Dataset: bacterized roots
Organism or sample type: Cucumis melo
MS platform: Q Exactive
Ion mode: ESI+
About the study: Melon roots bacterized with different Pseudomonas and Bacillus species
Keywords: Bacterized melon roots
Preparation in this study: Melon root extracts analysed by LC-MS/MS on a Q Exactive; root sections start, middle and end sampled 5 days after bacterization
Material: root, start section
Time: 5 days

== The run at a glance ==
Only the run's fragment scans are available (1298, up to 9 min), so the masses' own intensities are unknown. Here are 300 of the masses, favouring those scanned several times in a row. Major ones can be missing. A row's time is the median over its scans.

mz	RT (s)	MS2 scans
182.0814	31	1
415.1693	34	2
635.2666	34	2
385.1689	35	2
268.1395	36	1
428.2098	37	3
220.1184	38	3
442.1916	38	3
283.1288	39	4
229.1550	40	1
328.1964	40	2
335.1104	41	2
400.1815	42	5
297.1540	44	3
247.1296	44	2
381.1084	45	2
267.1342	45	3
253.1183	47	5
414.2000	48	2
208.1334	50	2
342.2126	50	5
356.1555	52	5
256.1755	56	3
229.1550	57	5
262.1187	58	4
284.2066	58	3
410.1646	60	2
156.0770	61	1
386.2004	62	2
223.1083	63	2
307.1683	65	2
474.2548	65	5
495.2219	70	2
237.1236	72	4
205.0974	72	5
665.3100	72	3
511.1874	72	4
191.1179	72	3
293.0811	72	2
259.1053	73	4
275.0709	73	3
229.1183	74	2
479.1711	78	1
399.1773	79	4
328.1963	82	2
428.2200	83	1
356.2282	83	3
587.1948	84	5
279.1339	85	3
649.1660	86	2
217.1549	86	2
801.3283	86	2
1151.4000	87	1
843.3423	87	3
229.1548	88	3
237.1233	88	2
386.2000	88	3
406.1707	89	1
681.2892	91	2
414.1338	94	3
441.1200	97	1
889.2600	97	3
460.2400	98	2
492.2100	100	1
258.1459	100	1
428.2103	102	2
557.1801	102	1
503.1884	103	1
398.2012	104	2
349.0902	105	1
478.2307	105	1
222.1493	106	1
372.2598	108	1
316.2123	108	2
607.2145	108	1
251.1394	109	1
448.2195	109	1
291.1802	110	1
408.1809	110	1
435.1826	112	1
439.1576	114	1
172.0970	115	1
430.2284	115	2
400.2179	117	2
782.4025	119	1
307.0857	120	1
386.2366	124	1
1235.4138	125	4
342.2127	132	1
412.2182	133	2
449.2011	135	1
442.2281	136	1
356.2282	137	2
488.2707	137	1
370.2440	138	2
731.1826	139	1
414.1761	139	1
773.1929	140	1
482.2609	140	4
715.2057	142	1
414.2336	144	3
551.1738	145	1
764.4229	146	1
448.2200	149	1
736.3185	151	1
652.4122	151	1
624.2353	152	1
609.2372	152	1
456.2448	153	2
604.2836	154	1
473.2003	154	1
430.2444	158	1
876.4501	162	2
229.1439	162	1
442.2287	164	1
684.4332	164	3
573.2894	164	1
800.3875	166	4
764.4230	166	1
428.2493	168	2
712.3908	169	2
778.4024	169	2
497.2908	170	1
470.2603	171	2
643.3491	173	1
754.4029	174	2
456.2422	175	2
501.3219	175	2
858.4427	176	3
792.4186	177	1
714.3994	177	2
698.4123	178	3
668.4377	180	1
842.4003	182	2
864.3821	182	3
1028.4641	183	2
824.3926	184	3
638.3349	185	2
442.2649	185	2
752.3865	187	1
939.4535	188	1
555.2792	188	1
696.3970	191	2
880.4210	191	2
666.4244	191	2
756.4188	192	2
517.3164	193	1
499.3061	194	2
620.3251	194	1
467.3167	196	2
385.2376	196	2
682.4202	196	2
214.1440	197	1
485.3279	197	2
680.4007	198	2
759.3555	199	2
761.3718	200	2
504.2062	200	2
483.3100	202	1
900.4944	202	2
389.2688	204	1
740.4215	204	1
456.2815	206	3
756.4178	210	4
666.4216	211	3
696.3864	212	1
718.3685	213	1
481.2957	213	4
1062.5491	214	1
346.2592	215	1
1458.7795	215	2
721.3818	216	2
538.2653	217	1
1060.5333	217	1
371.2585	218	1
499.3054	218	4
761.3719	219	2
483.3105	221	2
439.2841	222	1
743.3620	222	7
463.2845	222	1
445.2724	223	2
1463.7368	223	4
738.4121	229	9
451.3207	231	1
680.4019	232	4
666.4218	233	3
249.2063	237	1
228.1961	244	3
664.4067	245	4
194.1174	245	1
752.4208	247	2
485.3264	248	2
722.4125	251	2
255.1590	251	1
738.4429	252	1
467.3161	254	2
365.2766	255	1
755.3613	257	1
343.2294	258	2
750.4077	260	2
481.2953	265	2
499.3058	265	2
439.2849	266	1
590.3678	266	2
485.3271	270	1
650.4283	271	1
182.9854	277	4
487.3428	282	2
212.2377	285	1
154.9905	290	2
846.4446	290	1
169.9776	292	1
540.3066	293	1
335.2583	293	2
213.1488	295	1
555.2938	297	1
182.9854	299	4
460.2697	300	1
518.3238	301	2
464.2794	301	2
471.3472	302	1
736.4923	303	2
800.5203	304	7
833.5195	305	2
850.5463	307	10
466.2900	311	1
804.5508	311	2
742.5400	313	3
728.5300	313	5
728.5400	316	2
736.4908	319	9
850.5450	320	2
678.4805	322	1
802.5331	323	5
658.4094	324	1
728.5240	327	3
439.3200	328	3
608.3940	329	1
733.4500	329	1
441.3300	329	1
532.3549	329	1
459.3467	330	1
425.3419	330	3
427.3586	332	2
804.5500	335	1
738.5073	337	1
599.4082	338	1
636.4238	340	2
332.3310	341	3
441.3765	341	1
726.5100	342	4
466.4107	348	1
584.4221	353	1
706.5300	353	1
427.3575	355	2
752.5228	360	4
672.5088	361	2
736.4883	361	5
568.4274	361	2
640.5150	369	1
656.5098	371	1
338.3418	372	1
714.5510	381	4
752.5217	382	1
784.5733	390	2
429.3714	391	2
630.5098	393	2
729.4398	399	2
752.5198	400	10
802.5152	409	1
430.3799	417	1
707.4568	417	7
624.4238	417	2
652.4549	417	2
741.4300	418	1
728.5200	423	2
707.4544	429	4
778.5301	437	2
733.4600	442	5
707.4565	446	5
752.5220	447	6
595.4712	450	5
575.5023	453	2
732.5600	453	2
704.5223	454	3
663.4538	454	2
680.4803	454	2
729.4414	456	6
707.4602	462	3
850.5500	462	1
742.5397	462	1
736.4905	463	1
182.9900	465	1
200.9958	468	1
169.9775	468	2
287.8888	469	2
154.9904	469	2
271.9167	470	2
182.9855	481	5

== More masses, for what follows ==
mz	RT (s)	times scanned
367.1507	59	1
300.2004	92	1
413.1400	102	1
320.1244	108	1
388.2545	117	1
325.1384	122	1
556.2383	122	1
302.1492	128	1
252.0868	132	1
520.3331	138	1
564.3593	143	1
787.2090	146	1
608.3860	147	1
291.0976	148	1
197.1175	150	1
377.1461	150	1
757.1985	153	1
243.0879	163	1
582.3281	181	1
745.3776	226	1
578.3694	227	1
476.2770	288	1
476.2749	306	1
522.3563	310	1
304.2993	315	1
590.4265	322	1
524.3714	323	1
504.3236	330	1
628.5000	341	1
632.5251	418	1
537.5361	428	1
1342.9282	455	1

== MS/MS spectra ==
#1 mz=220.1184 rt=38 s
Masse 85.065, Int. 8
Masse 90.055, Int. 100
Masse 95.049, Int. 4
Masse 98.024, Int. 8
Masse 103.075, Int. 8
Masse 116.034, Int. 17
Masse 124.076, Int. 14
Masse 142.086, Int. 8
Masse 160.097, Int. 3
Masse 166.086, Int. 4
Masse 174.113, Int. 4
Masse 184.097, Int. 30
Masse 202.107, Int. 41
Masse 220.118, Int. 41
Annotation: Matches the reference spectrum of pantothenic acid. Formula C9H17NO5, ion [M+H]+, structure CC(C)(CO)C(O)C(=O)NCCC(=O)O. Isomers are not excluded. Belongs to Organic oxygen compounds / Organooxygen compounds.
Peaks:
- 85.065 = C5H9O+
- 90.055 = C3H8NO2+
- 95.049 = C6H7O+
- 98.024 = C4H4NO2+
- 103.075 = C5H11O2+ from *C(O)C(C)(C)CO
- 116.034 = C4H6NO3+ from *C(=O)NCCC(=O)O
- 124.076 = C7H10NO+
- 142.086 = C7H12NO2+ loss of C2H6O3
- 160.097 = C7H14NO3+ from *CNC(=O)C(O)C(C)(C)CO
- 166.086 = C9H12NO2+ loss of 3 H2O
- 174.113 = C8H16NO3+ loss of CH2O2
- 184.097 = C9H14NO3+ loss of 2 H2O
- 202.107 = C9H16NO4+ loss of H2O
- 220.118 = precursor

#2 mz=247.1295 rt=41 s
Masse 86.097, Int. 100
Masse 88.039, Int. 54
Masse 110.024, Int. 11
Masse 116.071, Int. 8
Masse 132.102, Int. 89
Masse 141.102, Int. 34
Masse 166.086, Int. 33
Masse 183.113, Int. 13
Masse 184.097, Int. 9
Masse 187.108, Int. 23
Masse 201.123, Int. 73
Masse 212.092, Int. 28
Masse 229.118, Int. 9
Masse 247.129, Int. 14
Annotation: C10H18N2O5, seen as [M+H]+. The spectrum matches aspartylleucine, CC(C)CC(NC(=O)C(N)CC(=O)O)C(=O)O (MSI level 2). No standard was run, so an isomer is possible. Belongs to Organic acids and derivatives / Carboxylic acids and derivatives.
Peaks:
- 86.097 = C5H12N+
- 88.039 = C3H6NO2+
- 110.024 = C5H4NO2+
- 116.071 = C5H10NO2+
- 132.102 = C6H14NO2+
- 141.102 = C7H13N2O+
- 166.086 = C9H12NO2+
- 183.113 = C9H15N2O2+ loss of CH2O2 + H2O
- 184.097 = C9H14NO3+ loss of CH5NO2
- 187.108 = C8H15N2O3+ loss of C2H4O2
- 201.123 = C9H17N2O3+ loss of CH2O2
- 212.092 = C10H14NO4+ loss of H2O + NH3
- 229.118 = C10H17N2O4+ loss of H2O
- 247.129 = precursor

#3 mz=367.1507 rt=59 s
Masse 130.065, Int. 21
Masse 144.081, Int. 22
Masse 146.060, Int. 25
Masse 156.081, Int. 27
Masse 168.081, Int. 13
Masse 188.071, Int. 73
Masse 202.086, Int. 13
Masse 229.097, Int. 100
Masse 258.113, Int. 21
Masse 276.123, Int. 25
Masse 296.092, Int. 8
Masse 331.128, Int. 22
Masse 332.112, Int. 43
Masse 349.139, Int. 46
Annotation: [M+H]+ of C17H22N2O7; probably 1-beta-D-Glucopyranosyl-L-tryptophan, NC(Cc1cn(C2OC(CO)C(O)C(O)C2O)c2ccccc12)C(=O)O or a near isomer.
Peaks:
- 130.065 = C9H8N+
- 144.081 = C10H10N+
- 146.060 = C9H8NO+
- 156.081 = C11H10N+
- 168.081 = C12H10N+
- 188.071 = C11H10NO2+
- 202.086 = C12H12NO2+
- 229.097 = C13H13N2O2+
- 258.113 = C15H16NO3+
- 276.123 = C15H18NO4+ loss of C2H5NO3
- 296.092 = C17H14NO4+
- 331.128 = C17H19N2O5+ loss of 2 H2O
- 332.112 = C17H18NO6+ loss of H2O + NH3
- 349.139 = C17H21N2O6+ loss of H2O

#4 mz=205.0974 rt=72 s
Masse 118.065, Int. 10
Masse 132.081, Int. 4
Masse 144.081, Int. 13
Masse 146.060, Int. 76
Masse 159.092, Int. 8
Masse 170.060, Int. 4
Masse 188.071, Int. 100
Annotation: Tryptophan, C11H12N2O2, [M+H]+, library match (level 2). SMILES NC(Cc1c[nH]c2ccccc12)C(=O)O Ambiguous: O=C(O)CNCc1c[nH]c2ccccc12 fits too. Compound class: Indoles and derivatives.
Peaks:
- 118.065 = C8H8N+ loss of C3H5NO2
- 132.081 = C9H10N+ loss of C2H3NO2
- 144.081 = C10H10N+ loss of CH3NO2
- 146.060 = C9H8NO+ loss of C2H5NO
- 159.092 = C10H11N2+ loss of CH2O2
- 170.060 = C11H8NO+ loss of H2O + NH3
- 188.071 = C11H10NO2+ loss of NH3

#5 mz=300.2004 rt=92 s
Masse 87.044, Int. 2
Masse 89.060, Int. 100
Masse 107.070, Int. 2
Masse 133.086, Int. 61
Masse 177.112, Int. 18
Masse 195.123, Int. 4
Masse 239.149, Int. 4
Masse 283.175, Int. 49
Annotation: C12H26O7, seen as [M+NH4]+; assigned to Hexaethylene glycol, OCCOCCOCCOCCOCCOCCO. Likely class: Organooxygen compounds.
Chance of each structure for C12H26O7 [M+NH4]+:
- Hexaethylene glycol, OCCOCCOCCOCCOCCOCCO: 0.95
- none of these: 0.05
Peaks:
- 89.060 = C4H9O2+ from *CCOCCO
- 133.086 = C6H13O3+ from *CCOCCOCCO
- 283.175 = C12H27O7+ loss of NH3

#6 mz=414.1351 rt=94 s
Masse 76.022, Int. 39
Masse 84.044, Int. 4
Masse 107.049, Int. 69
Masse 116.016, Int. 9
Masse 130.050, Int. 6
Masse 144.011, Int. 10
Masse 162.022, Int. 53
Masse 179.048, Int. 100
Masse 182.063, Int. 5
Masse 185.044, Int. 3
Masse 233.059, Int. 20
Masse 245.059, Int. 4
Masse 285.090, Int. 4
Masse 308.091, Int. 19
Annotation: [M+H]+ of C17H23N3O7S; a weak lead is S-(4-Hydroxybenzyl)glutathione, NC(CCC(=O)NC(CSCc1ccc(O)cc1)C(=O)NCC(=O)O)C(=O)O or something close to it. Likely class: Carboxylic acids and derivatives.
Chance of each structure for C17H23N3O7S [M+H]+:
- S-(4-Hydroxybenzyl)glutathione, NC(CCC(=O)NC(CSCc1ccc(O)cc1)C(=O)NCC(=O)O)C(=O)O: 0.17
- NC(CCC(=O)NC(CSCc1ccccc1O)C(=O)NCC(=O)O)C(=O)O: 0.03
- none of these: 0.80
Peaks:
- 76.022 = C2H6NS+
- 84.044 = C4H6NO+
- 107.049 = C7H7O+
- 116.016 = C4H6NOS+
- 130.050 = C5H8NO3+
- 144.011 = C5H6NO2S+
- 162.022 = C5H8NO3S+
- 182.063 = C9H12NOS+
- 308.091 = C10H18N3O6S+

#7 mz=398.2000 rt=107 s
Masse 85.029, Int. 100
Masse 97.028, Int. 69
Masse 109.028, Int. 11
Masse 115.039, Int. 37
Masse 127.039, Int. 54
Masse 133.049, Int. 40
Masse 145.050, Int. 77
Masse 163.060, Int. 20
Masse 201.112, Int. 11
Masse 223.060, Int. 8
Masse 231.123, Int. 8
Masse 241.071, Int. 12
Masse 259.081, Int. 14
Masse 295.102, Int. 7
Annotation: [M+NH4]+ of C16H28O10; a weak lead is C=C(C)CCOC1OC(COC2OCC(O)C(O)C2O)C(O)C(O)C1O or something close to it. Likely class: Fatty Acyls.
Chance of each structure for C16H28O10 [M+NH4]+:
- C=C(C)CCOC1OC(COC2OCC(O)C(O)C2O)C(O)C(O)C1O: 0.08
- C=C(C)CCOC1OC(COC2OC(CO)C(O)C2O)C(O)C(O)C1O: 0.05
- CCC=CCOC1OC(COC2OCC(O)C(O)C2O)C(O)C(O)C1O: 0.05
- none of these: 0.82
Peaks:
- 85.029 = C4H5O2+
- 97.028 = C5H5O2+
- 109.028 = C6H5O2+
- 115.039 = C5H7O3+
- 127.039 = C6H7O3+
- 133.049 = C5H9O4+
- 145.050 = C6H9O4+
- 163.060 = C6H11O5+
- 201.112 = C10H17O4+
- 231.123 = C11H19O5+
- 295.102 = C11H19O9+

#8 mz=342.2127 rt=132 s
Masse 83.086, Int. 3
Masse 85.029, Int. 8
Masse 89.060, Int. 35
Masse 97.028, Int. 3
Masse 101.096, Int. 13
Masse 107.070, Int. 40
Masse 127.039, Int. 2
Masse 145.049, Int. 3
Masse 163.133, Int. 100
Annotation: [M+NH4]+ of C14H28O8; probably CCCCOCCOCCOC1OC(CO)C(O)C(O)C1O or a near isomer. Likely class: Organooxygen compounds.
Peaks:
- 85.029 = C4H5O2+
- 89.060 = C4H9O2+
- 101.096 = C6H13O+
- 107.070 = C4H11O3+
- 163.133 = C8H19O3+

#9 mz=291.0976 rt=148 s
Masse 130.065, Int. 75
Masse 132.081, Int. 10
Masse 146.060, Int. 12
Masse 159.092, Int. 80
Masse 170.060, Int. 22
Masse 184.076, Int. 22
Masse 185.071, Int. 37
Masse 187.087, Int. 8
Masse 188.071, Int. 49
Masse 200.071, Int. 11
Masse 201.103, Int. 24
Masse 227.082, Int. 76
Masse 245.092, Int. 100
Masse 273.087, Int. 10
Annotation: [M+H]+ of C14H14N2O5; best candidate, uncertain: Malonyltryptophan, O=C(O)CC(=O)NC(Cc1c[nH]c2ccccc12)C(=O)O. Likely class: Carboxylic acids and derivatives.
Chance of each structure for C14H14N2O5 [M+H]+:
- Malonyltryptophan, O=C(O)CC(=O)NC(Cc1c[nH]c2ccccc12)C(=O)O: 0.68
- none of these: 0.32
Peaks:
- 130.065 = C9H8N+
- 132.081 = C9H10N+
- 146.060 = C9H8NO+
- 159.092 = C10H11N2+
- 170.060 = C11H8NO+
- 184.076 = C12H10NO+
- 185.071 = C11H9N2O+
- 187.087 = C11H11N2O+
- 188.071 = C11H10NO2+
- 200.071 = C12H10NO2+ loss of C2H5NO3
- 201.103 = C12H13N2O+ loss of C2H2O4
- 227.082 = C13H11N2O2+ loss of CH2O2 + H2O
- 245.092 = C13H13N2O3+ loss of CH2O2
- 273.087 = C14H13N2O4+ loss of H2O

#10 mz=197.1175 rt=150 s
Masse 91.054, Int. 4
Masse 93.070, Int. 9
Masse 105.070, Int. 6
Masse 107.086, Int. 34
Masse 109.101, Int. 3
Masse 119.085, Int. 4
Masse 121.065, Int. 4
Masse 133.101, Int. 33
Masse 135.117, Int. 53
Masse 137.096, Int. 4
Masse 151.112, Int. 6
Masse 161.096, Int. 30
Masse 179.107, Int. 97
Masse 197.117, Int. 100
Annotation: Neutral formula C11H16O3 ([M+H]+); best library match Loliolide, SMILES CC1(C)CC(O)CC2(C)OC(=O)C=C12. Stereochemistry is not determined. Compound class: Organoheterocyclic compounds > Benzofurans.
Peaks:
- 91.054 = C7H7+
- 93.070 = C7H9+
- 105.070 = C8H9+ loss of C3H8O3
- 107.086 = C8H11+ loss of C3H6O3
- 109.101 = C8H13+ loss of C3H4O3
- 119.085 = C9H11+ loss of C2H6O3
- 121.065 = C8H9O+ loss of C3H8O2
- 133.101 = C10H13+ loss of CH2O2 + H2O
- 135.117 = C10H15+ loss of CH2O3
- 137.096 = C9H13O+ loss of C2H4O2
- 151.112 = C10H15O+ loss of CH2O2
- 161.096 = C11H13O+ loss of 2 H2O
- 179.107 = C11H15O2+ loss of H2O
- 197.117 = precursor

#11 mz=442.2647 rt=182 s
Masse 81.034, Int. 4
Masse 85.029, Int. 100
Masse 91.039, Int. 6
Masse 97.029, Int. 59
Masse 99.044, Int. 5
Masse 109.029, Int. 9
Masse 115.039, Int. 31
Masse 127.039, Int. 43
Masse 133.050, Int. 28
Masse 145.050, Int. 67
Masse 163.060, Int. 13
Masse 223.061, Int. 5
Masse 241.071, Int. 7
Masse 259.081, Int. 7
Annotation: 2-octoxy-6-[[(2S,3R,4S,5R)-3,4,5-trihydroxyoxan-2-yl]oxymethyl]oxane-3,4,5-triol, C19H36O10, [M+NH4]+, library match (level 2). SMILES OC1C(O)C(COC2OCC(O)C(O)C2O)OC(OCCCCCCCC)C1O Regioisomers cannot be ruled out by MS2. Class: Lipids and lipid-like molecules / Fatty Acyls.
Peaks:
- 85.029 = C4H5O2+
- 91.039 = C3H7O3+
- 97.029 = C5H5O2+
- 99.044 = C5H7O2+
- 109.029 = C6H5O2+
- 115.039 = C5H7O3+
- 127.039 = C6H7O3+
- 133.050 = C5H9O4+
- 145.050 = C6H9O4+
- 163.060 = C6H11O5+
- 241.071 = C11H13O6+

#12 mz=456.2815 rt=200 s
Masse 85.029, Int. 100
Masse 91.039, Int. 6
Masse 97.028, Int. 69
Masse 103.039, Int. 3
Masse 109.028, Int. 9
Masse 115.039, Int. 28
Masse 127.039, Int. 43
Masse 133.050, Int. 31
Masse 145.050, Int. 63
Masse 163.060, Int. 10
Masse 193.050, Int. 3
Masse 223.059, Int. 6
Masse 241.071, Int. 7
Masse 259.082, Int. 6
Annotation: [M+NH4]+ of C20H38O10; a weak lead is CCCCCCCCOC1OC(COC2OC(C)C(O)C(O)C2O)C(O)C(O)C1O or something close to it. Likely class: Fatty Acyls.
Peaks:
- 85.029 = C4H5O2+
- 91.039 = C3H7O3+
- 97.028 = C5H5O2+
- 109.028 = C6H5O2+
- 115.039 = C5H7O3+
- 127.039 = C6H7O3+
- 133.050 = C5H9O4+
- 145.050 = C6H9O4+
- 163.060 = C6H11O5+
- 223.059 = C11H11O5+
- 241.071 = C11H13O6+

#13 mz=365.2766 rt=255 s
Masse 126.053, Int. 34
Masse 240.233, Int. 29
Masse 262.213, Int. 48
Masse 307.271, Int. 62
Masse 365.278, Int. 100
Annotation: [M+Na]+ of C19H38N2O3: Lauramidopropyl betaine, CCCCCCCCCCCC(=O)NCCC[N+](C)(C)CC(=O)[O-], or an isomer much like it. Likely class: Carboxylic acids and derivatives.
Peaks:
- 126.053 = C4H9NNaO2+
- 240.233 = C15H30NO+
- 262.213 = C15H29NNaO+
- 307.271 = C17H36N2NaO+ loss of C2H2O2
- 365.278 = precursor

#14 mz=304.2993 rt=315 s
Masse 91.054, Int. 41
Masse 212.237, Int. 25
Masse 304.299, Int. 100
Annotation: [M]+ of C21H38N: Benzododecinium, CCCCCCCCCCCC[N+](C)(C)Cc1ccccc1, or an isomer much like it. Likely class: Benzene and substituted derivatives.
Peaks:
- 91.054 = C7H7+
- 212.237 = C14H30N+ loss of C7H8
- 304.299 = precursor

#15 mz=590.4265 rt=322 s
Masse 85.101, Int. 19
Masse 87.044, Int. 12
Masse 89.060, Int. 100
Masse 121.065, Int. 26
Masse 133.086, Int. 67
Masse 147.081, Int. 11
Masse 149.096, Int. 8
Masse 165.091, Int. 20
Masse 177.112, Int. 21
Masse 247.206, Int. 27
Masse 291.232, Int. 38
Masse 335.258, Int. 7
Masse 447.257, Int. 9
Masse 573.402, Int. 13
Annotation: [M+NH4]+ of C31H56O9; a weak lead is CCCCCCCCCc1ccc(OCCOCCOCCOCCOCCOCCOCCOCCO)cc1 or something close to it. Likely class: Phenol ethers.
Chance of each structure for C31H56O9 [M+NH4]+:
- CCCCCCCCCc1ccc(OCCOCCOCCOCCOCCOCCOCCOCCO)cc1: 0.30
- CCCCCCC(C)(C)c1ccc(OCCOCCOCCOCCOCCOCCOCCOCCO)cc1: 0.20
- none of these: 0.50
Peaks:
- 85.101 = C6H13+
- 87.044 = C4H7O2+
- 121.065 = C8H9O+
- 147.081 = C10H11O+
- 149.096 = C10H13O+
- 165.091 = C10H13O2+
- 247.206 = C17H27O+
- 291.232 = C19H31O2+
- 447.257 = C22H39O9+
- 573.402 = C31H57O9+ loss of NH3

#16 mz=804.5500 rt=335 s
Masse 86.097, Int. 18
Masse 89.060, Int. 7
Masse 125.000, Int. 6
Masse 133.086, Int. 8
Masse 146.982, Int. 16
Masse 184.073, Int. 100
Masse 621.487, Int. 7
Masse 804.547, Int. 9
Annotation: Lipid PC 38:7 (C46H78NO8P, [M+H]+); chains and positions are not fixed.
Peaks:
- 86.097 = C5H12N+
- 125.000 = C2H6O4P+
- 184.073 = C5H15NO4P+
- 804.547 = precursor

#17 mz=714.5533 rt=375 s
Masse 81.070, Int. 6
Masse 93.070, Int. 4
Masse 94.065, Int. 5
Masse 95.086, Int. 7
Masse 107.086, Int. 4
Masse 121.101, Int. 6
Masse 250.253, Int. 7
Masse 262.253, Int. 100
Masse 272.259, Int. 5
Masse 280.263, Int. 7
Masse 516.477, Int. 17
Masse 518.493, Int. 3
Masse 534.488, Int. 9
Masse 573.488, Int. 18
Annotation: A weak lead: HexCer 34:2;O3, C40H75NO9, [M+H]+.
Peaks:
- 81.070 = C6H9+
- 93.070 = C7H9+
- 94.065 = C6H8N+
- 95.086 = C7H11+
- 121.101 = C9H13+
- 250.253 = C17H32N+
- 262.253 = C18H32N+
- 272.259 = C16H34NO2+
- 280.263 = C18H34NO+
- 516.477 = C34H62NO2+
- 534.488 = C34H64NO3+
- 573.488 = C37H65O4+

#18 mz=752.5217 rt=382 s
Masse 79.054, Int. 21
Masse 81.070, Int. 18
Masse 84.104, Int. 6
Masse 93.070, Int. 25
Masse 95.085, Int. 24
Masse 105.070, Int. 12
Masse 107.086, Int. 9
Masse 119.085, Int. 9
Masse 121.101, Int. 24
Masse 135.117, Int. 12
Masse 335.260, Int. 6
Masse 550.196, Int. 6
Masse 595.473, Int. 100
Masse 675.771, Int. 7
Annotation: [M+NH4]+ of C42H71O8P; a weak lead is CCC=CCC=CCC=CCC=CCCCCC(=O)OC(COC(=O)CCCCCCCC=CCC=CCCCCCC)COP(=O)(O)OCC or something close to it.
Peaks:
- 79.054 = C6H7+
- 81.070 = C6H9+
- 93.070 = C7H9+
- 95.085 = C7H11+
- 105.070 = C8H9+
- 107.086 = C8H11+
- 119.085 = C9H11+
- 121.101 = C9H13+
- 135.117 = C10H15+
- 595.473 = C39H63O4+

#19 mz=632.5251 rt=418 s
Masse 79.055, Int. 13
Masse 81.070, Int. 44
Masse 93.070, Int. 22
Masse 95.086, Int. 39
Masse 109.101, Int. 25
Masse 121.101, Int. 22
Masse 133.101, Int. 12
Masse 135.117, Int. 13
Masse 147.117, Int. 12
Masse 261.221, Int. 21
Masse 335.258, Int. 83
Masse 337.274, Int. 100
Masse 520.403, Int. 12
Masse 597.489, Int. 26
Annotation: Fragments are those of a diacylglycerol. Mass fits DG 18:2_18:3, C39H66O5, as [M+NH4]+. Double-bond positions are not determined.
Peaks:
- 79.055 = C6H7+
- 81.070 = C6H9+
- 93.070 = C7H9+
- 95.086 = C7H11+
- 109.101 = C8H13+
- 121.101 = C9H13+
- 133.101 = C10H13+
- 135.117 = C10H15+
- 147.117 = C11H15+
- 261.221 = C18H29O+
- 335.258 = C21H35O3+
- 337.274 = C21H37O3+
- 597.489 = C39H65O4+ loss of H2O + NH3

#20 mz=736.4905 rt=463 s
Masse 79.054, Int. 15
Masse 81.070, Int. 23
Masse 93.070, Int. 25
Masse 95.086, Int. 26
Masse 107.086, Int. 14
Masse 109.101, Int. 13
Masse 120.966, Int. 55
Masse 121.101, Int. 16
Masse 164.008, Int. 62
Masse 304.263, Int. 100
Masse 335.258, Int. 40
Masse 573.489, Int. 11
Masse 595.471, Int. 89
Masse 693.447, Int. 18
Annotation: [M+H]+ of C41H70NO8P; a weak lead is LNAPE 36:6|LNAPE 18:3/N-18:3, CCC=CCC=CCC=CCCCCCCCC(=O)NCCOP(=O)(O)OCC(O)COC(=O)CCCCCCCC=CCC=CCC=CCC or something close to it. Likely class: Glycerophospholipids.
Peaks:
- 79.054 = C6H7+
- 81.070 = C6H9+
- 93.070 = C7H9+
- 95.086 = C7H11+
- 107.086 = C8H11+
- 109.101 = C8H13+
- 121.101 = C9H13+
- 304.263 = C20H34NO+
- 335.258 = C21H35O3+
- 573.489 = C37H65O4+
- 595.471 = C39H63O4+
- 693.447 = C39H66O8P+ loss of C2H5N

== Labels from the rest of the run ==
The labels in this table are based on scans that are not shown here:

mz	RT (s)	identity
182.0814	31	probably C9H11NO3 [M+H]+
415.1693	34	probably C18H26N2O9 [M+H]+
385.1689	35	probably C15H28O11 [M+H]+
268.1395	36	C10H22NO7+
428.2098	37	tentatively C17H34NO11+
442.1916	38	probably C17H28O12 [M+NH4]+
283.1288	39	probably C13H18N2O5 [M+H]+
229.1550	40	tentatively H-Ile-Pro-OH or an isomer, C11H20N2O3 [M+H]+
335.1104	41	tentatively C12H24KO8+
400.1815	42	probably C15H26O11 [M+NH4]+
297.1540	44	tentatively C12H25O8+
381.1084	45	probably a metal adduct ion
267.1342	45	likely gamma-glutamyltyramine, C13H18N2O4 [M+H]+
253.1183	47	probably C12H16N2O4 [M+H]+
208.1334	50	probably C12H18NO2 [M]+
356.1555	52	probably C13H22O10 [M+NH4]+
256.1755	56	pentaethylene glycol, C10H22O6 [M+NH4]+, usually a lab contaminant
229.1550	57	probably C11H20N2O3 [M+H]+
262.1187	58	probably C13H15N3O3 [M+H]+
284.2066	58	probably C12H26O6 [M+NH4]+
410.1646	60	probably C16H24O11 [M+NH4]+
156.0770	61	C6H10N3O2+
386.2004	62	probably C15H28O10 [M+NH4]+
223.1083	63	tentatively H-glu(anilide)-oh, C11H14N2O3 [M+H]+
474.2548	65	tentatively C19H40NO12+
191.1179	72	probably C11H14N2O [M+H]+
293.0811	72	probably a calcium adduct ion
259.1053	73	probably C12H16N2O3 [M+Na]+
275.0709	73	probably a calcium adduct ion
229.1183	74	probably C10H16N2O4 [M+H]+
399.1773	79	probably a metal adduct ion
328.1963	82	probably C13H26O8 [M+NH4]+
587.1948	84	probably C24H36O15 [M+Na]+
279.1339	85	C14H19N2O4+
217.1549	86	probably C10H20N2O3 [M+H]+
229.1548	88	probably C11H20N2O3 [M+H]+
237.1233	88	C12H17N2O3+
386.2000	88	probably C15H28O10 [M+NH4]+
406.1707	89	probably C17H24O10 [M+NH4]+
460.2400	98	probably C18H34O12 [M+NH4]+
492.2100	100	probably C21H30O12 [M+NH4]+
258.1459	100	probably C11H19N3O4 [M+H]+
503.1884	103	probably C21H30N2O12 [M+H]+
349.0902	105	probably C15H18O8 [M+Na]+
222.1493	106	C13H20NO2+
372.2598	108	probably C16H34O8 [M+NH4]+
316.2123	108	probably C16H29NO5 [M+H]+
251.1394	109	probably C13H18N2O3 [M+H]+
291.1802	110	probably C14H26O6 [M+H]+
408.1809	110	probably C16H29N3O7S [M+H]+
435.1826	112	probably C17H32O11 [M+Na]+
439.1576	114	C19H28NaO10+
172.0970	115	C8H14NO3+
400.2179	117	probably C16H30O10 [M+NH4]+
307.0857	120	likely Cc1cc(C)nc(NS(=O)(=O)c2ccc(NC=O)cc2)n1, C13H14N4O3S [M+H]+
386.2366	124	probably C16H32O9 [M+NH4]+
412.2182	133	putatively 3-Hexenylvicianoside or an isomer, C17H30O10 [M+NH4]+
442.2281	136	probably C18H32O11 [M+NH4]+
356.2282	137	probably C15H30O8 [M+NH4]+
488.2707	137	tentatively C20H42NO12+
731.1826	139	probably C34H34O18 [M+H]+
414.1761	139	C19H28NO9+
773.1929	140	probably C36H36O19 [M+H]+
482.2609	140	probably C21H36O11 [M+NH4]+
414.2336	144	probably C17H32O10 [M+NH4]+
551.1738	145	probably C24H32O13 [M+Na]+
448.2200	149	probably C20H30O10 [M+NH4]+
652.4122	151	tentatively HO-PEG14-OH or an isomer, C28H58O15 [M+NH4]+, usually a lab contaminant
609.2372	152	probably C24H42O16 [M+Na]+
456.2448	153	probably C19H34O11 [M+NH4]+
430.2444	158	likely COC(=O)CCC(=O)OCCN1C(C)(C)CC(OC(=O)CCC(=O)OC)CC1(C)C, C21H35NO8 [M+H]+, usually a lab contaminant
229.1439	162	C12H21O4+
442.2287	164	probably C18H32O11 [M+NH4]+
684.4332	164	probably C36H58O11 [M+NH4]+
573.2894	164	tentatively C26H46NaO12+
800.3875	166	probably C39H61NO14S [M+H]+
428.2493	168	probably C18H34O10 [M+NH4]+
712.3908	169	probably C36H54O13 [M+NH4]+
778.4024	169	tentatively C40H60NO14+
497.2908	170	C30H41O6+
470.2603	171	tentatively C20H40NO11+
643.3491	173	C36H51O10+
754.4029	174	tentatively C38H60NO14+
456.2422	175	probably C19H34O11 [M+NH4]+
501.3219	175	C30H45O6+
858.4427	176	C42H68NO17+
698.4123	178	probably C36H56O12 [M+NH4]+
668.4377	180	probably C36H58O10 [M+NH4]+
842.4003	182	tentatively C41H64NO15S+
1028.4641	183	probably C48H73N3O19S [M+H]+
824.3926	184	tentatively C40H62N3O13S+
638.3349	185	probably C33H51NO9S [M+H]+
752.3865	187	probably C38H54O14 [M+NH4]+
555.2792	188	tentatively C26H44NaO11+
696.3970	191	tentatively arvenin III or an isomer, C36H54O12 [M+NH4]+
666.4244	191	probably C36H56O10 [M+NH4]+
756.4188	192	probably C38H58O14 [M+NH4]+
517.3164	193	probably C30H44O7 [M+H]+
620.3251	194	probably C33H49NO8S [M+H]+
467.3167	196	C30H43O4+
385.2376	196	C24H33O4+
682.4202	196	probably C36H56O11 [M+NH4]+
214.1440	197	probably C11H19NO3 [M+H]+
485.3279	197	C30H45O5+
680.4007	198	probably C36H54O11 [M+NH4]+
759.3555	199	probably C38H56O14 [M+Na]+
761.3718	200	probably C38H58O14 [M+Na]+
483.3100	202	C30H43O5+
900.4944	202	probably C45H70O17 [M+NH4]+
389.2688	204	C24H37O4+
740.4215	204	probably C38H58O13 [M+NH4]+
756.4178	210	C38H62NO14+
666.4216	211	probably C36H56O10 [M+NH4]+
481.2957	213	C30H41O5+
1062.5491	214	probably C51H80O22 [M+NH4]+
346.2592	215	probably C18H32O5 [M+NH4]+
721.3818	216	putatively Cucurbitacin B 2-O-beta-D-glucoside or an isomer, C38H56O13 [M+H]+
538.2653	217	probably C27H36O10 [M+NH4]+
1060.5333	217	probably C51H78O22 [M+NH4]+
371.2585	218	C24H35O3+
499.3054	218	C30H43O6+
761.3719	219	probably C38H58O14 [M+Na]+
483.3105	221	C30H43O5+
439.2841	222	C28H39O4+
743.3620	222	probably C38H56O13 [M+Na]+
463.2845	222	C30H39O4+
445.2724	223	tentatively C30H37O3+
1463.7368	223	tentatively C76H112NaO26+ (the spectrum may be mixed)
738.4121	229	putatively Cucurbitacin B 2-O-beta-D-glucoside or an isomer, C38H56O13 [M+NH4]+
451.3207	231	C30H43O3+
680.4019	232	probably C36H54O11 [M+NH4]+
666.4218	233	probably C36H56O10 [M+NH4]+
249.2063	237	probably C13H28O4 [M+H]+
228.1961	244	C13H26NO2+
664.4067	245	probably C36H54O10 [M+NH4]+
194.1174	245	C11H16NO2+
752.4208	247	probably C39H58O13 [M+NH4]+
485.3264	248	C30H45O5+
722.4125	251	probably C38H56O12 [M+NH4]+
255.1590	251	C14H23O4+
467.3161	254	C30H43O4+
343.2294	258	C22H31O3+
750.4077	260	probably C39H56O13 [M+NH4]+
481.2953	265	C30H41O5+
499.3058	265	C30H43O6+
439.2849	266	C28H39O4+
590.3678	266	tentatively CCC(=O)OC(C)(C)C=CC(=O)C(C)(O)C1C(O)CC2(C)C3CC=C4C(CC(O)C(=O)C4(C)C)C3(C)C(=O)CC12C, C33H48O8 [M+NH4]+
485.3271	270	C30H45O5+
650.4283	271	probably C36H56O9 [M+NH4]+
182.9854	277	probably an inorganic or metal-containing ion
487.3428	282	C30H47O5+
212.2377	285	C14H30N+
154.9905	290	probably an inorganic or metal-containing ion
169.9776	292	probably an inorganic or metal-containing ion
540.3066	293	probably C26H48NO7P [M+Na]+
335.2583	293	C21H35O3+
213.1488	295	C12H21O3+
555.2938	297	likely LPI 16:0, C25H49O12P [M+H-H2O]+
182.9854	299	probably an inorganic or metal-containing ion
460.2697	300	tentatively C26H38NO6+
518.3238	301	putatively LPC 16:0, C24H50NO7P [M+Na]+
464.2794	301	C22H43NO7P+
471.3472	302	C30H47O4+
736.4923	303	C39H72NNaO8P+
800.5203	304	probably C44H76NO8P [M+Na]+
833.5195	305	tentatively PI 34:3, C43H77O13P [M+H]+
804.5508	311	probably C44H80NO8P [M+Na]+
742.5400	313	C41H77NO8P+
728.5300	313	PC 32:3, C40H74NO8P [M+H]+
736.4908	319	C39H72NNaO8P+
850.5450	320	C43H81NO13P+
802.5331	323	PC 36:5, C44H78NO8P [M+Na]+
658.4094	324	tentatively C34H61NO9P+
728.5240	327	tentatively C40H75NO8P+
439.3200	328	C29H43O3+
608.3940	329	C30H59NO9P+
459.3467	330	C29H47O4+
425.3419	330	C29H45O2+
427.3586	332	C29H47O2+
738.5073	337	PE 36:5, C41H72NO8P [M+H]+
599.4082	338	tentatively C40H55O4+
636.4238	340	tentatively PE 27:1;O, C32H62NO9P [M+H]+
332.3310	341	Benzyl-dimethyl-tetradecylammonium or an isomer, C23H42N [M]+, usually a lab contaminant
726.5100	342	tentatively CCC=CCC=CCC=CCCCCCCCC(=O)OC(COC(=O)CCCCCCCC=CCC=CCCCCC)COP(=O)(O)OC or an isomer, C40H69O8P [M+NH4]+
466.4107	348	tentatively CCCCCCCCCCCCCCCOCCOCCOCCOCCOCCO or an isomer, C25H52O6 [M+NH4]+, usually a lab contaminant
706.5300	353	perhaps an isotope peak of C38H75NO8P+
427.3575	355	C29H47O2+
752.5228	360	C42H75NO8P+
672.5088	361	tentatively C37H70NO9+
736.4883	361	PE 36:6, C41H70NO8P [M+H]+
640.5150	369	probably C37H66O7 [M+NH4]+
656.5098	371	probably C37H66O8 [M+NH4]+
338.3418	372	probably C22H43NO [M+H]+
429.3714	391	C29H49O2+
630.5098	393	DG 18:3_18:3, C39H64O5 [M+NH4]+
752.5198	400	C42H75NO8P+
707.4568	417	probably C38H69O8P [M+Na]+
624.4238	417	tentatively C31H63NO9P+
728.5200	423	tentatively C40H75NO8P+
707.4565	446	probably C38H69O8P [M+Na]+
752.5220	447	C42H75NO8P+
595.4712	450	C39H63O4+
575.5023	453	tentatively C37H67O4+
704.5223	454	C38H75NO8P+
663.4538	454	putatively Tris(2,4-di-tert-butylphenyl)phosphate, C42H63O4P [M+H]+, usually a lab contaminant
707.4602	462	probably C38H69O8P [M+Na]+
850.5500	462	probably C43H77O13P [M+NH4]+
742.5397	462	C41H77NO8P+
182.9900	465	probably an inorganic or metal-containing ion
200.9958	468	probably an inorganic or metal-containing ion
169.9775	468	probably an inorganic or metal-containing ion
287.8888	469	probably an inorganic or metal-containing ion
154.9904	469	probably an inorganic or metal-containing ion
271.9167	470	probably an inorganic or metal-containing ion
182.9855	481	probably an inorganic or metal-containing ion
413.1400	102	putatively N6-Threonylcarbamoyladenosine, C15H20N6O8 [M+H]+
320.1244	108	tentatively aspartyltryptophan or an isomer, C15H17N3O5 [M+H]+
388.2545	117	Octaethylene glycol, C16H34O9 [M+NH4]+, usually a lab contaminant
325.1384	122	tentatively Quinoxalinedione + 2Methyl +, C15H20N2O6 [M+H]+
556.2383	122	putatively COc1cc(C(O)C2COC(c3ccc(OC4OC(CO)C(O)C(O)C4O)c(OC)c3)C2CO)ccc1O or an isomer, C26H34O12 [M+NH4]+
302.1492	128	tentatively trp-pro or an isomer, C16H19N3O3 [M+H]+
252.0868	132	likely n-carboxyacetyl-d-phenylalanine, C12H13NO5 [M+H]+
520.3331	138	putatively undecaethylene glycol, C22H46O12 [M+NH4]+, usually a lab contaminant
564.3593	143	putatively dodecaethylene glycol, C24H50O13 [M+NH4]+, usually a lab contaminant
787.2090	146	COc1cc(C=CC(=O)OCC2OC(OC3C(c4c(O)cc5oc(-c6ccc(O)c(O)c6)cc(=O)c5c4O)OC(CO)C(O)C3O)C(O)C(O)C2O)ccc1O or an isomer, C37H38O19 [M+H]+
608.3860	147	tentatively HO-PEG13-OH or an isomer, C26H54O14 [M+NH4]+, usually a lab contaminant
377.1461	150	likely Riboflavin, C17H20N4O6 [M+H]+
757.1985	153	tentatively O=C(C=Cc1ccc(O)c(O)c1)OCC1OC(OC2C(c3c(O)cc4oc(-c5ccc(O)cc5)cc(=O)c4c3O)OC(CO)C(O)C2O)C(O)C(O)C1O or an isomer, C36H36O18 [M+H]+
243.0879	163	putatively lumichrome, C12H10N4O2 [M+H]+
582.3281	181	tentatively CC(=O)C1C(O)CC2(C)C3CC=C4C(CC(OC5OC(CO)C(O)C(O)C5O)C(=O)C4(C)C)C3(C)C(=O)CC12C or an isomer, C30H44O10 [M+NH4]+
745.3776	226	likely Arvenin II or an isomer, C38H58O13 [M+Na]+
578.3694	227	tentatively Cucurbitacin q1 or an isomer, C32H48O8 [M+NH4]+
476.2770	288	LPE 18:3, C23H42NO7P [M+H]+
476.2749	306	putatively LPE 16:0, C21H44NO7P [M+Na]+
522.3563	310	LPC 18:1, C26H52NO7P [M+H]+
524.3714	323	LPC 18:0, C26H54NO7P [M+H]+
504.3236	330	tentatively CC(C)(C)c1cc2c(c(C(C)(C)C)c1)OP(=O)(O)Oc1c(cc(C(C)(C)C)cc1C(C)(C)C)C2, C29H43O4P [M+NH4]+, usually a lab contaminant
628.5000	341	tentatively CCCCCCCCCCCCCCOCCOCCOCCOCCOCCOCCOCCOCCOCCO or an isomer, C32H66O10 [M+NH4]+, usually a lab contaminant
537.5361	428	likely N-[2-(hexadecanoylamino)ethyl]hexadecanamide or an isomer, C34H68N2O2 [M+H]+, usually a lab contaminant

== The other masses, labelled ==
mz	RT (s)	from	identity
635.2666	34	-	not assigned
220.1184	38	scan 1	putatively pantothenic acid, C9H17NO5 [M+H]+
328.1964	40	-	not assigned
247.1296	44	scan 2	putatively aspartylleucine or an isomer, C10H18N2O5 [M+H]+
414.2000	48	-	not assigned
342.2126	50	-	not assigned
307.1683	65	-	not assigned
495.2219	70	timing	probably [2M+Na]+ of the molecule that gives 259.1053 (C12H16N2O3)
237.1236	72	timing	probably [M+H]+ of the molecule that gives 259.1053 (C12H16N2O3)
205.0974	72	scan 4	putatively Tryptophan or an isomer, C11H12N2O2 [M+H]+
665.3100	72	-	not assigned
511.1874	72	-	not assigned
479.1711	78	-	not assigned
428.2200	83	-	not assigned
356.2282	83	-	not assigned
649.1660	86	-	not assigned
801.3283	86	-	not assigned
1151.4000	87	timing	probably [2M+Na]+ of the molecule that gives 587.1948 (C24H36O15)
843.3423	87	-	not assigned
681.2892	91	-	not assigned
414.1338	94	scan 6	tentatively S-(4-Hydroxybenzyl)glutathione or an isomer, C17H23N3O7S [M+H]+
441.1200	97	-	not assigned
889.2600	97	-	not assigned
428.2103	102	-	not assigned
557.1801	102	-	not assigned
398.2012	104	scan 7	tentatively C=C(C)CCOC1OC(COC2OCC(O)C(O)C2O)C(O)C(O)C1O or an isomer, C16H28O10 [M+NH4]+
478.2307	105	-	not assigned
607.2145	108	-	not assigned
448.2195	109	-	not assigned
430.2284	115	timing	probably [M+NH4]+ of the molecule that gives 435.1826 (C17H32O11)
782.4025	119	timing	probably [2M+NH4]+ of the molecule that gives 400.2179 (C16H30O10)
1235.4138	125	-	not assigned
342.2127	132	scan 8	likely CCCCOCCOCCOC1OC(CO)C(O)C(O)C1O or an isomer, C14H28O8 [M+NH4]+, usually a lab contaminant
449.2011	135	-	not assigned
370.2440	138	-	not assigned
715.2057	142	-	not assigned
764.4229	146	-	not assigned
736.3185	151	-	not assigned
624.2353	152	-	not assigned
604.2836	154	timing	probably [M+NH4]+ of the molecule that gives 609.2372 (C24H42O16)
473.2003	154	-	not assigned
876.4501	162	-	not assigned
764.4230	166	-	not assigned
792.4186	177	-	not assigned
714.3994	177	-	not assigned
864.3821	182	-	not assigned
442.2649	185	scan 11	putatively 2-octoxy-6-[[(2S,3R,4S,5R)-3,4,5-trihydroxyoxan-2-yl]oxymethyl]oxane-3,4,5-triol or an isomer, C19H36O10 [M+NH4]+
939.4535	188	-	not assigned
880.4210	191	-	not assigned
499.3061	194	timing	probably [M+H-H2O]+ of the molecule that gives 517.3164 (C30H44O7)
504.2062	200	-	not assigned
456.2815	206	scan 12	tentatively CCCCCCCCOC1OC(COC2OC(C)C(O)C(O)C2O)C(O)C(O)C1O or an isomer, C20H38O10 [M+NH4]+
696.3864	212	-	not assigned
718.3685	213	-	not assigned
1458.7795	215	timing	probably [2M+NH4]+ of the molecule that gives 721.3818 (putatively Cucurbitacin B 2-O-beta-D-glucoside or an isomer)
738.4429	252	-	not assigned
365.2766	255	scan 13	Lauramidopropyl betaine or an isomer, C19H38N2O3 [M+Na]+, usually a lab contaminant
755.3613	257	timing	probably [M+Na]+ of the molecule that gives 750.4077 (C39H56O13)
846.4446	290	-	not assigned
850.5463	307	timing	probably [M+NH4]+ of the molecule that gives 833.5195 (tentatively PI 34:3)
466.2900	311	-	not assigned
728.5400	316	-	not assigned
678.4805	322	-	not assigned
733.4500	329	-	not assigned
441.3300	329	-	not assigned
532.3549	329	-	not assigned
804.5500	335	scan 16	PC 38:7, C46H78NO8P [M+H]+
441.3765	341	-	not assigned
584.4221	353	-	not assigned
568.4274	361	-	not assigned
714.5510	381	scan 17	tentatively HexCer 34:2;O3, C40H75NO9 [M+H]+
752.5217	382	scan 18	tentatively CCC=CCC=CCC=CCC=CCCCCC(=O)OC(COC(=O)CCCCCCCC=CCC=CCCCCCC)COP(=O)(O)OCC or an isomer, C42H71O8P [M+NH4]+
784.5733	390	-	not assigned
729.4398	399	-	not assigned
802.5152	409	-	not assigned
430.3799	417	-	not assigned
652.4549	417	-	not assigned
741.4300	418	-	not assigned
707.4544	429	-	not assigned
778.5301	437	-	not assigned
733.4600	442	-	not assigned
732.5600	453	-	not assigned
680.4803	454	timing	probably [M+NH4]+ of the molecule that gives 663.4538 (putatively Tris(2,4-di-tert-butylphenyl)phosphate), usually a lab contaminant
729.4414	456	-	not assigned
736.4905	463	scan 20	tentatively LNAPE 36:6|LNAPE 18:3/N-18:3 or an isomer, C41H70NO8P [M+H]+
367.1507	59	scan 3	likely 1-beta-D-Glucopyranosyl-L-tryptophan or an isomer, C17H22N2O7 [M+H]+
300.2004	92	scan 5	Hexaethylene glycol, C12H26O7 [M+NH4]+, usually a lab contaminant
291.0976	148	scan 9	tentatively Malonyltryptophan, C14H14N2O5 [M+H]+
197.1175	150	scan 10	putatively Loliolide, C11H16O3 [M+H]+
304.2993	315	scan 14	Benzododecinium or an isomer, C21H38N [M]+, usually a lab contaminant
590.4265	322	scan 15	tentatively CCCCCCCCCc1ccc(OCCOCCOCCOCCOCCOCCOCCOCCO)cc1 or an isomer, C31H56O9 [M+NH4]+, usually a lab contaminant
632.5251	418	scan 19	DG 18:2_18:3, C39H66O5 [M+NH4]+
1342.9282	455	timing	probably [2M+NH4]+ of the molecule that gives 663.4538 (putatively Tris(2,4-di-tert-butylphenyl)phosphate), usually a lab contaminant

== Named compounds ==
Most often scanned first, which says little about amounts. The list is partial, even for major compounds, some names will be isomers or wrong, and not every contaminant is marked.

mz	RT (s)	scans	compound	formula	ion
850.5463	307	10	tentatively PI 34:3	C43H77O13P	probably [M+NH4]+
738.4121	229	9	putatively Cucurbitacin B 2-O-beta-D-glucoside or an isomer	C38H56O13	[M+NH4]+
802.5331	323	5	PC 36:5	C44H78NO8P	[M+Na]+
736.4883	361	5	PE 36:6	C41H70NO8P	[M+H]+
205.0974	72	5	putatively Tryptophan or an isomer	C11H12N2O2	[M+H]+
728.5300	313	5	PC 32:3	C40H74NO8P	[M+H]+
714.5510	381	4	tentatively HexCer 34:2;O3	C40H75NO9	[M+H]+
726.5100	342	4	tentatively CCC=CCC=CCC=CCCCCCCCC(=O)OC(COC(=O)CCCCCCCC=CCC=CCCCCC)COP(=O)(O)OC or an isomer	C40H69O8P	[M+NH4]+
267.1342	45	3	likely gamma-glutamyltyramine	C13H18N2O4	[M+H]+
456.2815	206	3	tentatively CCCCCCCCOC1OC(COC2OC(C)C(O)C(O)C2O)C(O)C(O)C1O or an isomer	C20H38O10	[M+NH4]+
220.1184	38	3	putatively pantothenic acid	C9H17NO5	[M+H]+
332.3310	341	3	Benzyl-dimethyl-tetradecylammonium or an isomer, usually a lab contaminant	C23H42N	[M]+
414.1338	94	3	tentatively S-(4-Hydroxybenzyl)glutathione or an isomer	C17H23N3O7S	[M+H]+
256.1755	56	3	pentaethylene glycol, usually a lab contaminant	C10H22O6	[M+NH4]+
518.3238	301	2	putatively LPC 16:0	C24H50NO7P	[M+Na]+
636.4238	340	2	tentatively PE 27:1;O	C32H62NO9P	[M+H]+
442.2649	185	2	putatively 2-octoxy-6-[[(2S,3R,4S,5R)-3,4,5-trihydroxyoxan-2-yl]oxymethyl]oxane-3,4,5-triol or an isomer	C19H36O10	[M+NH4]+
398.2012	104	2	tentatively C=C(C)CCOC1OC(COC2OCC(O)C(O)C2O)C(O)C(O)C1O or an isomer	C16H28O10	[M+NH4]+
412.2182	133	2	putatively 3-Hexenylvicianoside or an isomer	C17H30O10	[M+NH4]+
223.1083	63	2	tentatively H-glu(anilide)-oh	C11H14N2O3	[M+H]+
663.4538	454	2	putatively Tris(2,4-di-tert-butylphenyl)phosphate, usually a lab contaminant	C42H63O4P	[M+H]+
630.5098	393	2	DG 18:3_18:3	C39H64O5	[M+NH4]+
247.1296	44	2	putatively aspartylleucine or an isomer	C10H18N2O5	[M+H]+
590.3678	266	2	tentatively CCC(=O)OC(C)(C)C=CC(=O)C(C)(O)C1C(O)CC2(C)C3CC=C4C(CC(O)C(=O)C4(C)C)C3(C)C(=O)CC12C	C33H48O8	[M+NH4]+
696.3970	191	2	tentatively arvenin III or an isomer	C36H54O12	[M+NH4]+
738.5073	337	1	PE 36:5	C41H72NO8P	[M+H]+
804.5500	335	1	PC 38:7	C46H78NO8P	[M+H]+
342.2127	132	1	likely CCCCOCCOCCOC1OC(CO)C(O)C(O)C1O or an isomer, usually a lab contaminant	C14H28O8	[M+NH4]+
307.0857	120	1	likely Cc1cc(C)nc(NS(=O)(=O)c2ccc(NC=O)cc2)n1	C13H14N4O3S	[M+H]+
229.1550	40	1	tentatively H-Ile-Pro-OH or an isomer	C11H20N2O3	[M+H]+
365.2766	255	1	Lauramidopropyl betaine or an isomer, usually a lab contaminant	C19H38N2O3	[M+Na]+
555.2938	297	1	likely LPI 16:0	C25H49O12P	[M+H-H2O]+
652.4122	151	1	tentatively HO-PEG14-OH or an isomer, usually a lab contaminant	C28H58O15	[M+NH4]+
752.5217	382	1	tentatively CCC=CCC=CCC=CCC=CCCCCC(=O)OC(COC(=O)CCCCCCCC=CCC=CCCCCCC)COP(=O)(O)OCC or an isomer	C42H71O8P	[M+NH4]+
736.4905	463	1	tentatively LNAPE 36:6|LNAPE 18:3/N-18:3 or an isomer	C41H70NO8P	[M+H]+
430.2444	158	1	likely COC(=O)CCC(=O)OCCN1C(C)(C)CC(OC(=O)CCC(=O)OC)CC1(C)C, usually a lab contaminant	C21H35NO8	[M+H]+
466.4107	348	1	tentatively CCCCCCCCCCCCCCCOCCOCCOCCOCCOCCO or an isomer, usually a lab contaminant	C25H52O6	[M+NH4]+
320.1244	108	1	tentatively aspartyltryptophan or an isomer	C15H17N3O5	[M+H]+
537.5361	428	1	likely N-[2-(hexadecanoylamino)ethyl]hexadecanamide or an isomer, usually a lab contaminant	C34H68N2O2	[M+H]+
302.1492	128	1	tentatively trp-pro or an isomer	C16H19N3O3	[M+H]+
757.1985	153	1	tentatively O=C(C=Cc1ccc(O)c(O)c1)OCC1OC(OC2C(c3c(O)cc4oc(-c5ccc(O)cc5)cc(=O)c4c3O)OC(CO)C(O)C2O)C(O)C(O)C1O or an isomer	C36H36O18	[M+H]+
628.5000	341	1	tentatively CCCCCCCCCCCCCCOCCOCCOCCOCCOCCOCCOCCOCCOCCO or an isomer, usually a lab contaminant	C32H66O10	[M+NH4]+
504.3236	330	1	tentatively CC(C)(C)c1cc2c(c(C(C)(C)C)c1)OP(=O)(O)Oc1c(cc(C(C)(C)C)cc1C(C)(C)C)C2, usually a lab contaminant	C29H43O4P	[M+NH4]+
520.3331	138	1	putatively undecaethylene glycol, usually a lab contaminant	C22H46O12	[M+NH4]+
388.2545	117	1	Octaethylene glycol, usually a lab contaminant	C16H34O9	[M+NH4]+
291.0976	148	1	tentatively Malonyltryptophan	C14H14N2O5	[M+H]+
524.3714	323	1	LPC 18:0	C26H54NO7P	[M+H]+
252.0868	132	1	likely n-carboxyacetyl-d-phenylalanine	C12H13NO5	[M+H]+
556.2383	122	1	putatively COc1cc(C(O)C2COC(c3ccc(OC4OC(CO)C(O)C(O)C4O)c(OC)c3)C2CO)ccc1O or an isomer	C26H34O12	[M+NH4]+
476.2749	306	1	putatively LPE 16:0	C21H44NO7P	[M+Na]+
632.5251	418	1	DG 18:2_18:3	C39H66O5	[M+NH4]+
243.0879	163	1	putatively lumichrome	C12H10N4O2	[M+H]+
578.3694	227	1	tentatively Cucurbitacin q1 or an isomer	C32H48O8	[M+NH4]+
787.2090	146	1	COc1cc(C=CC(=O)OCC2OC(OC3C(c4c(O)cc5oc(-c6ccc(O)c(O)c6)cc(=O)c5c4O)OC(CO)C(O)C3O)C(O)C(O)C2O)ccc1O or an isomer	C37H38O19	[M+H]+
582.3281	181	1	tentatively CC(=O)C1C(O)CC2(C)C3CC=C4C(CC(OC5OC(CO)C(O)C(O)C5O)C(=O)C4(C)C)C3(C)C(=O)CC12C or an isomer	C30H44O10	[M+NH4]+
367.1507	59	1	likely 1-beta-D-Glucopyranosyl-L-tryptophan or an isomer	C17H22N2O7	[M+H]+
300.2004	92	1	Hexaethylene glycol, usually a lab contaminant	C12H26O7	[M+NH4]+
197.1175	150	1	putatively Loliolide	C11H16O3	[M+H]+
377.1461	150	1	likely Riboflavin	C17H20N4O6	[M+H]+
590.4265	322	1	tentatively CCCCCCCCCc1ccc(OCCOCCOCCOCCOCCOCCOCCOCCO)cc1 or an isomer, usually a lab contaminant	C31H56O9	[M+NH4]+
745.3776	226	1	likely Arvenin II or an isomer	C38H58O13	[M+Na]+
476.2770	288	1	LPE 18:3	C23H42NO7P	[M+H]+
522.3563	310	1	LPC 18:1	C26H52NO7P	[M+H]+
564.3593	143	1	putatively dodecaethylene glycol, usually a lab contaminant	C24H50O13	[M+NH4]+
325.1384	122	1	tentatively Quinoxalinedione + 2Methyl +	C15H20N2O6	[M+H]+
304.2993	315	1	Benzododecinium or an isomer, usually a lab contaminant	C21H38N	[M]+
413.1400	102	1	putatively N6-Threonylcarbamoyladenosine	C15H20N6O8	[M+H]+
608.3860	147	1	tentatively HO-PEG13-OH or an isomer, usually a lab contaminant	C26H54O14	[M+NH4]+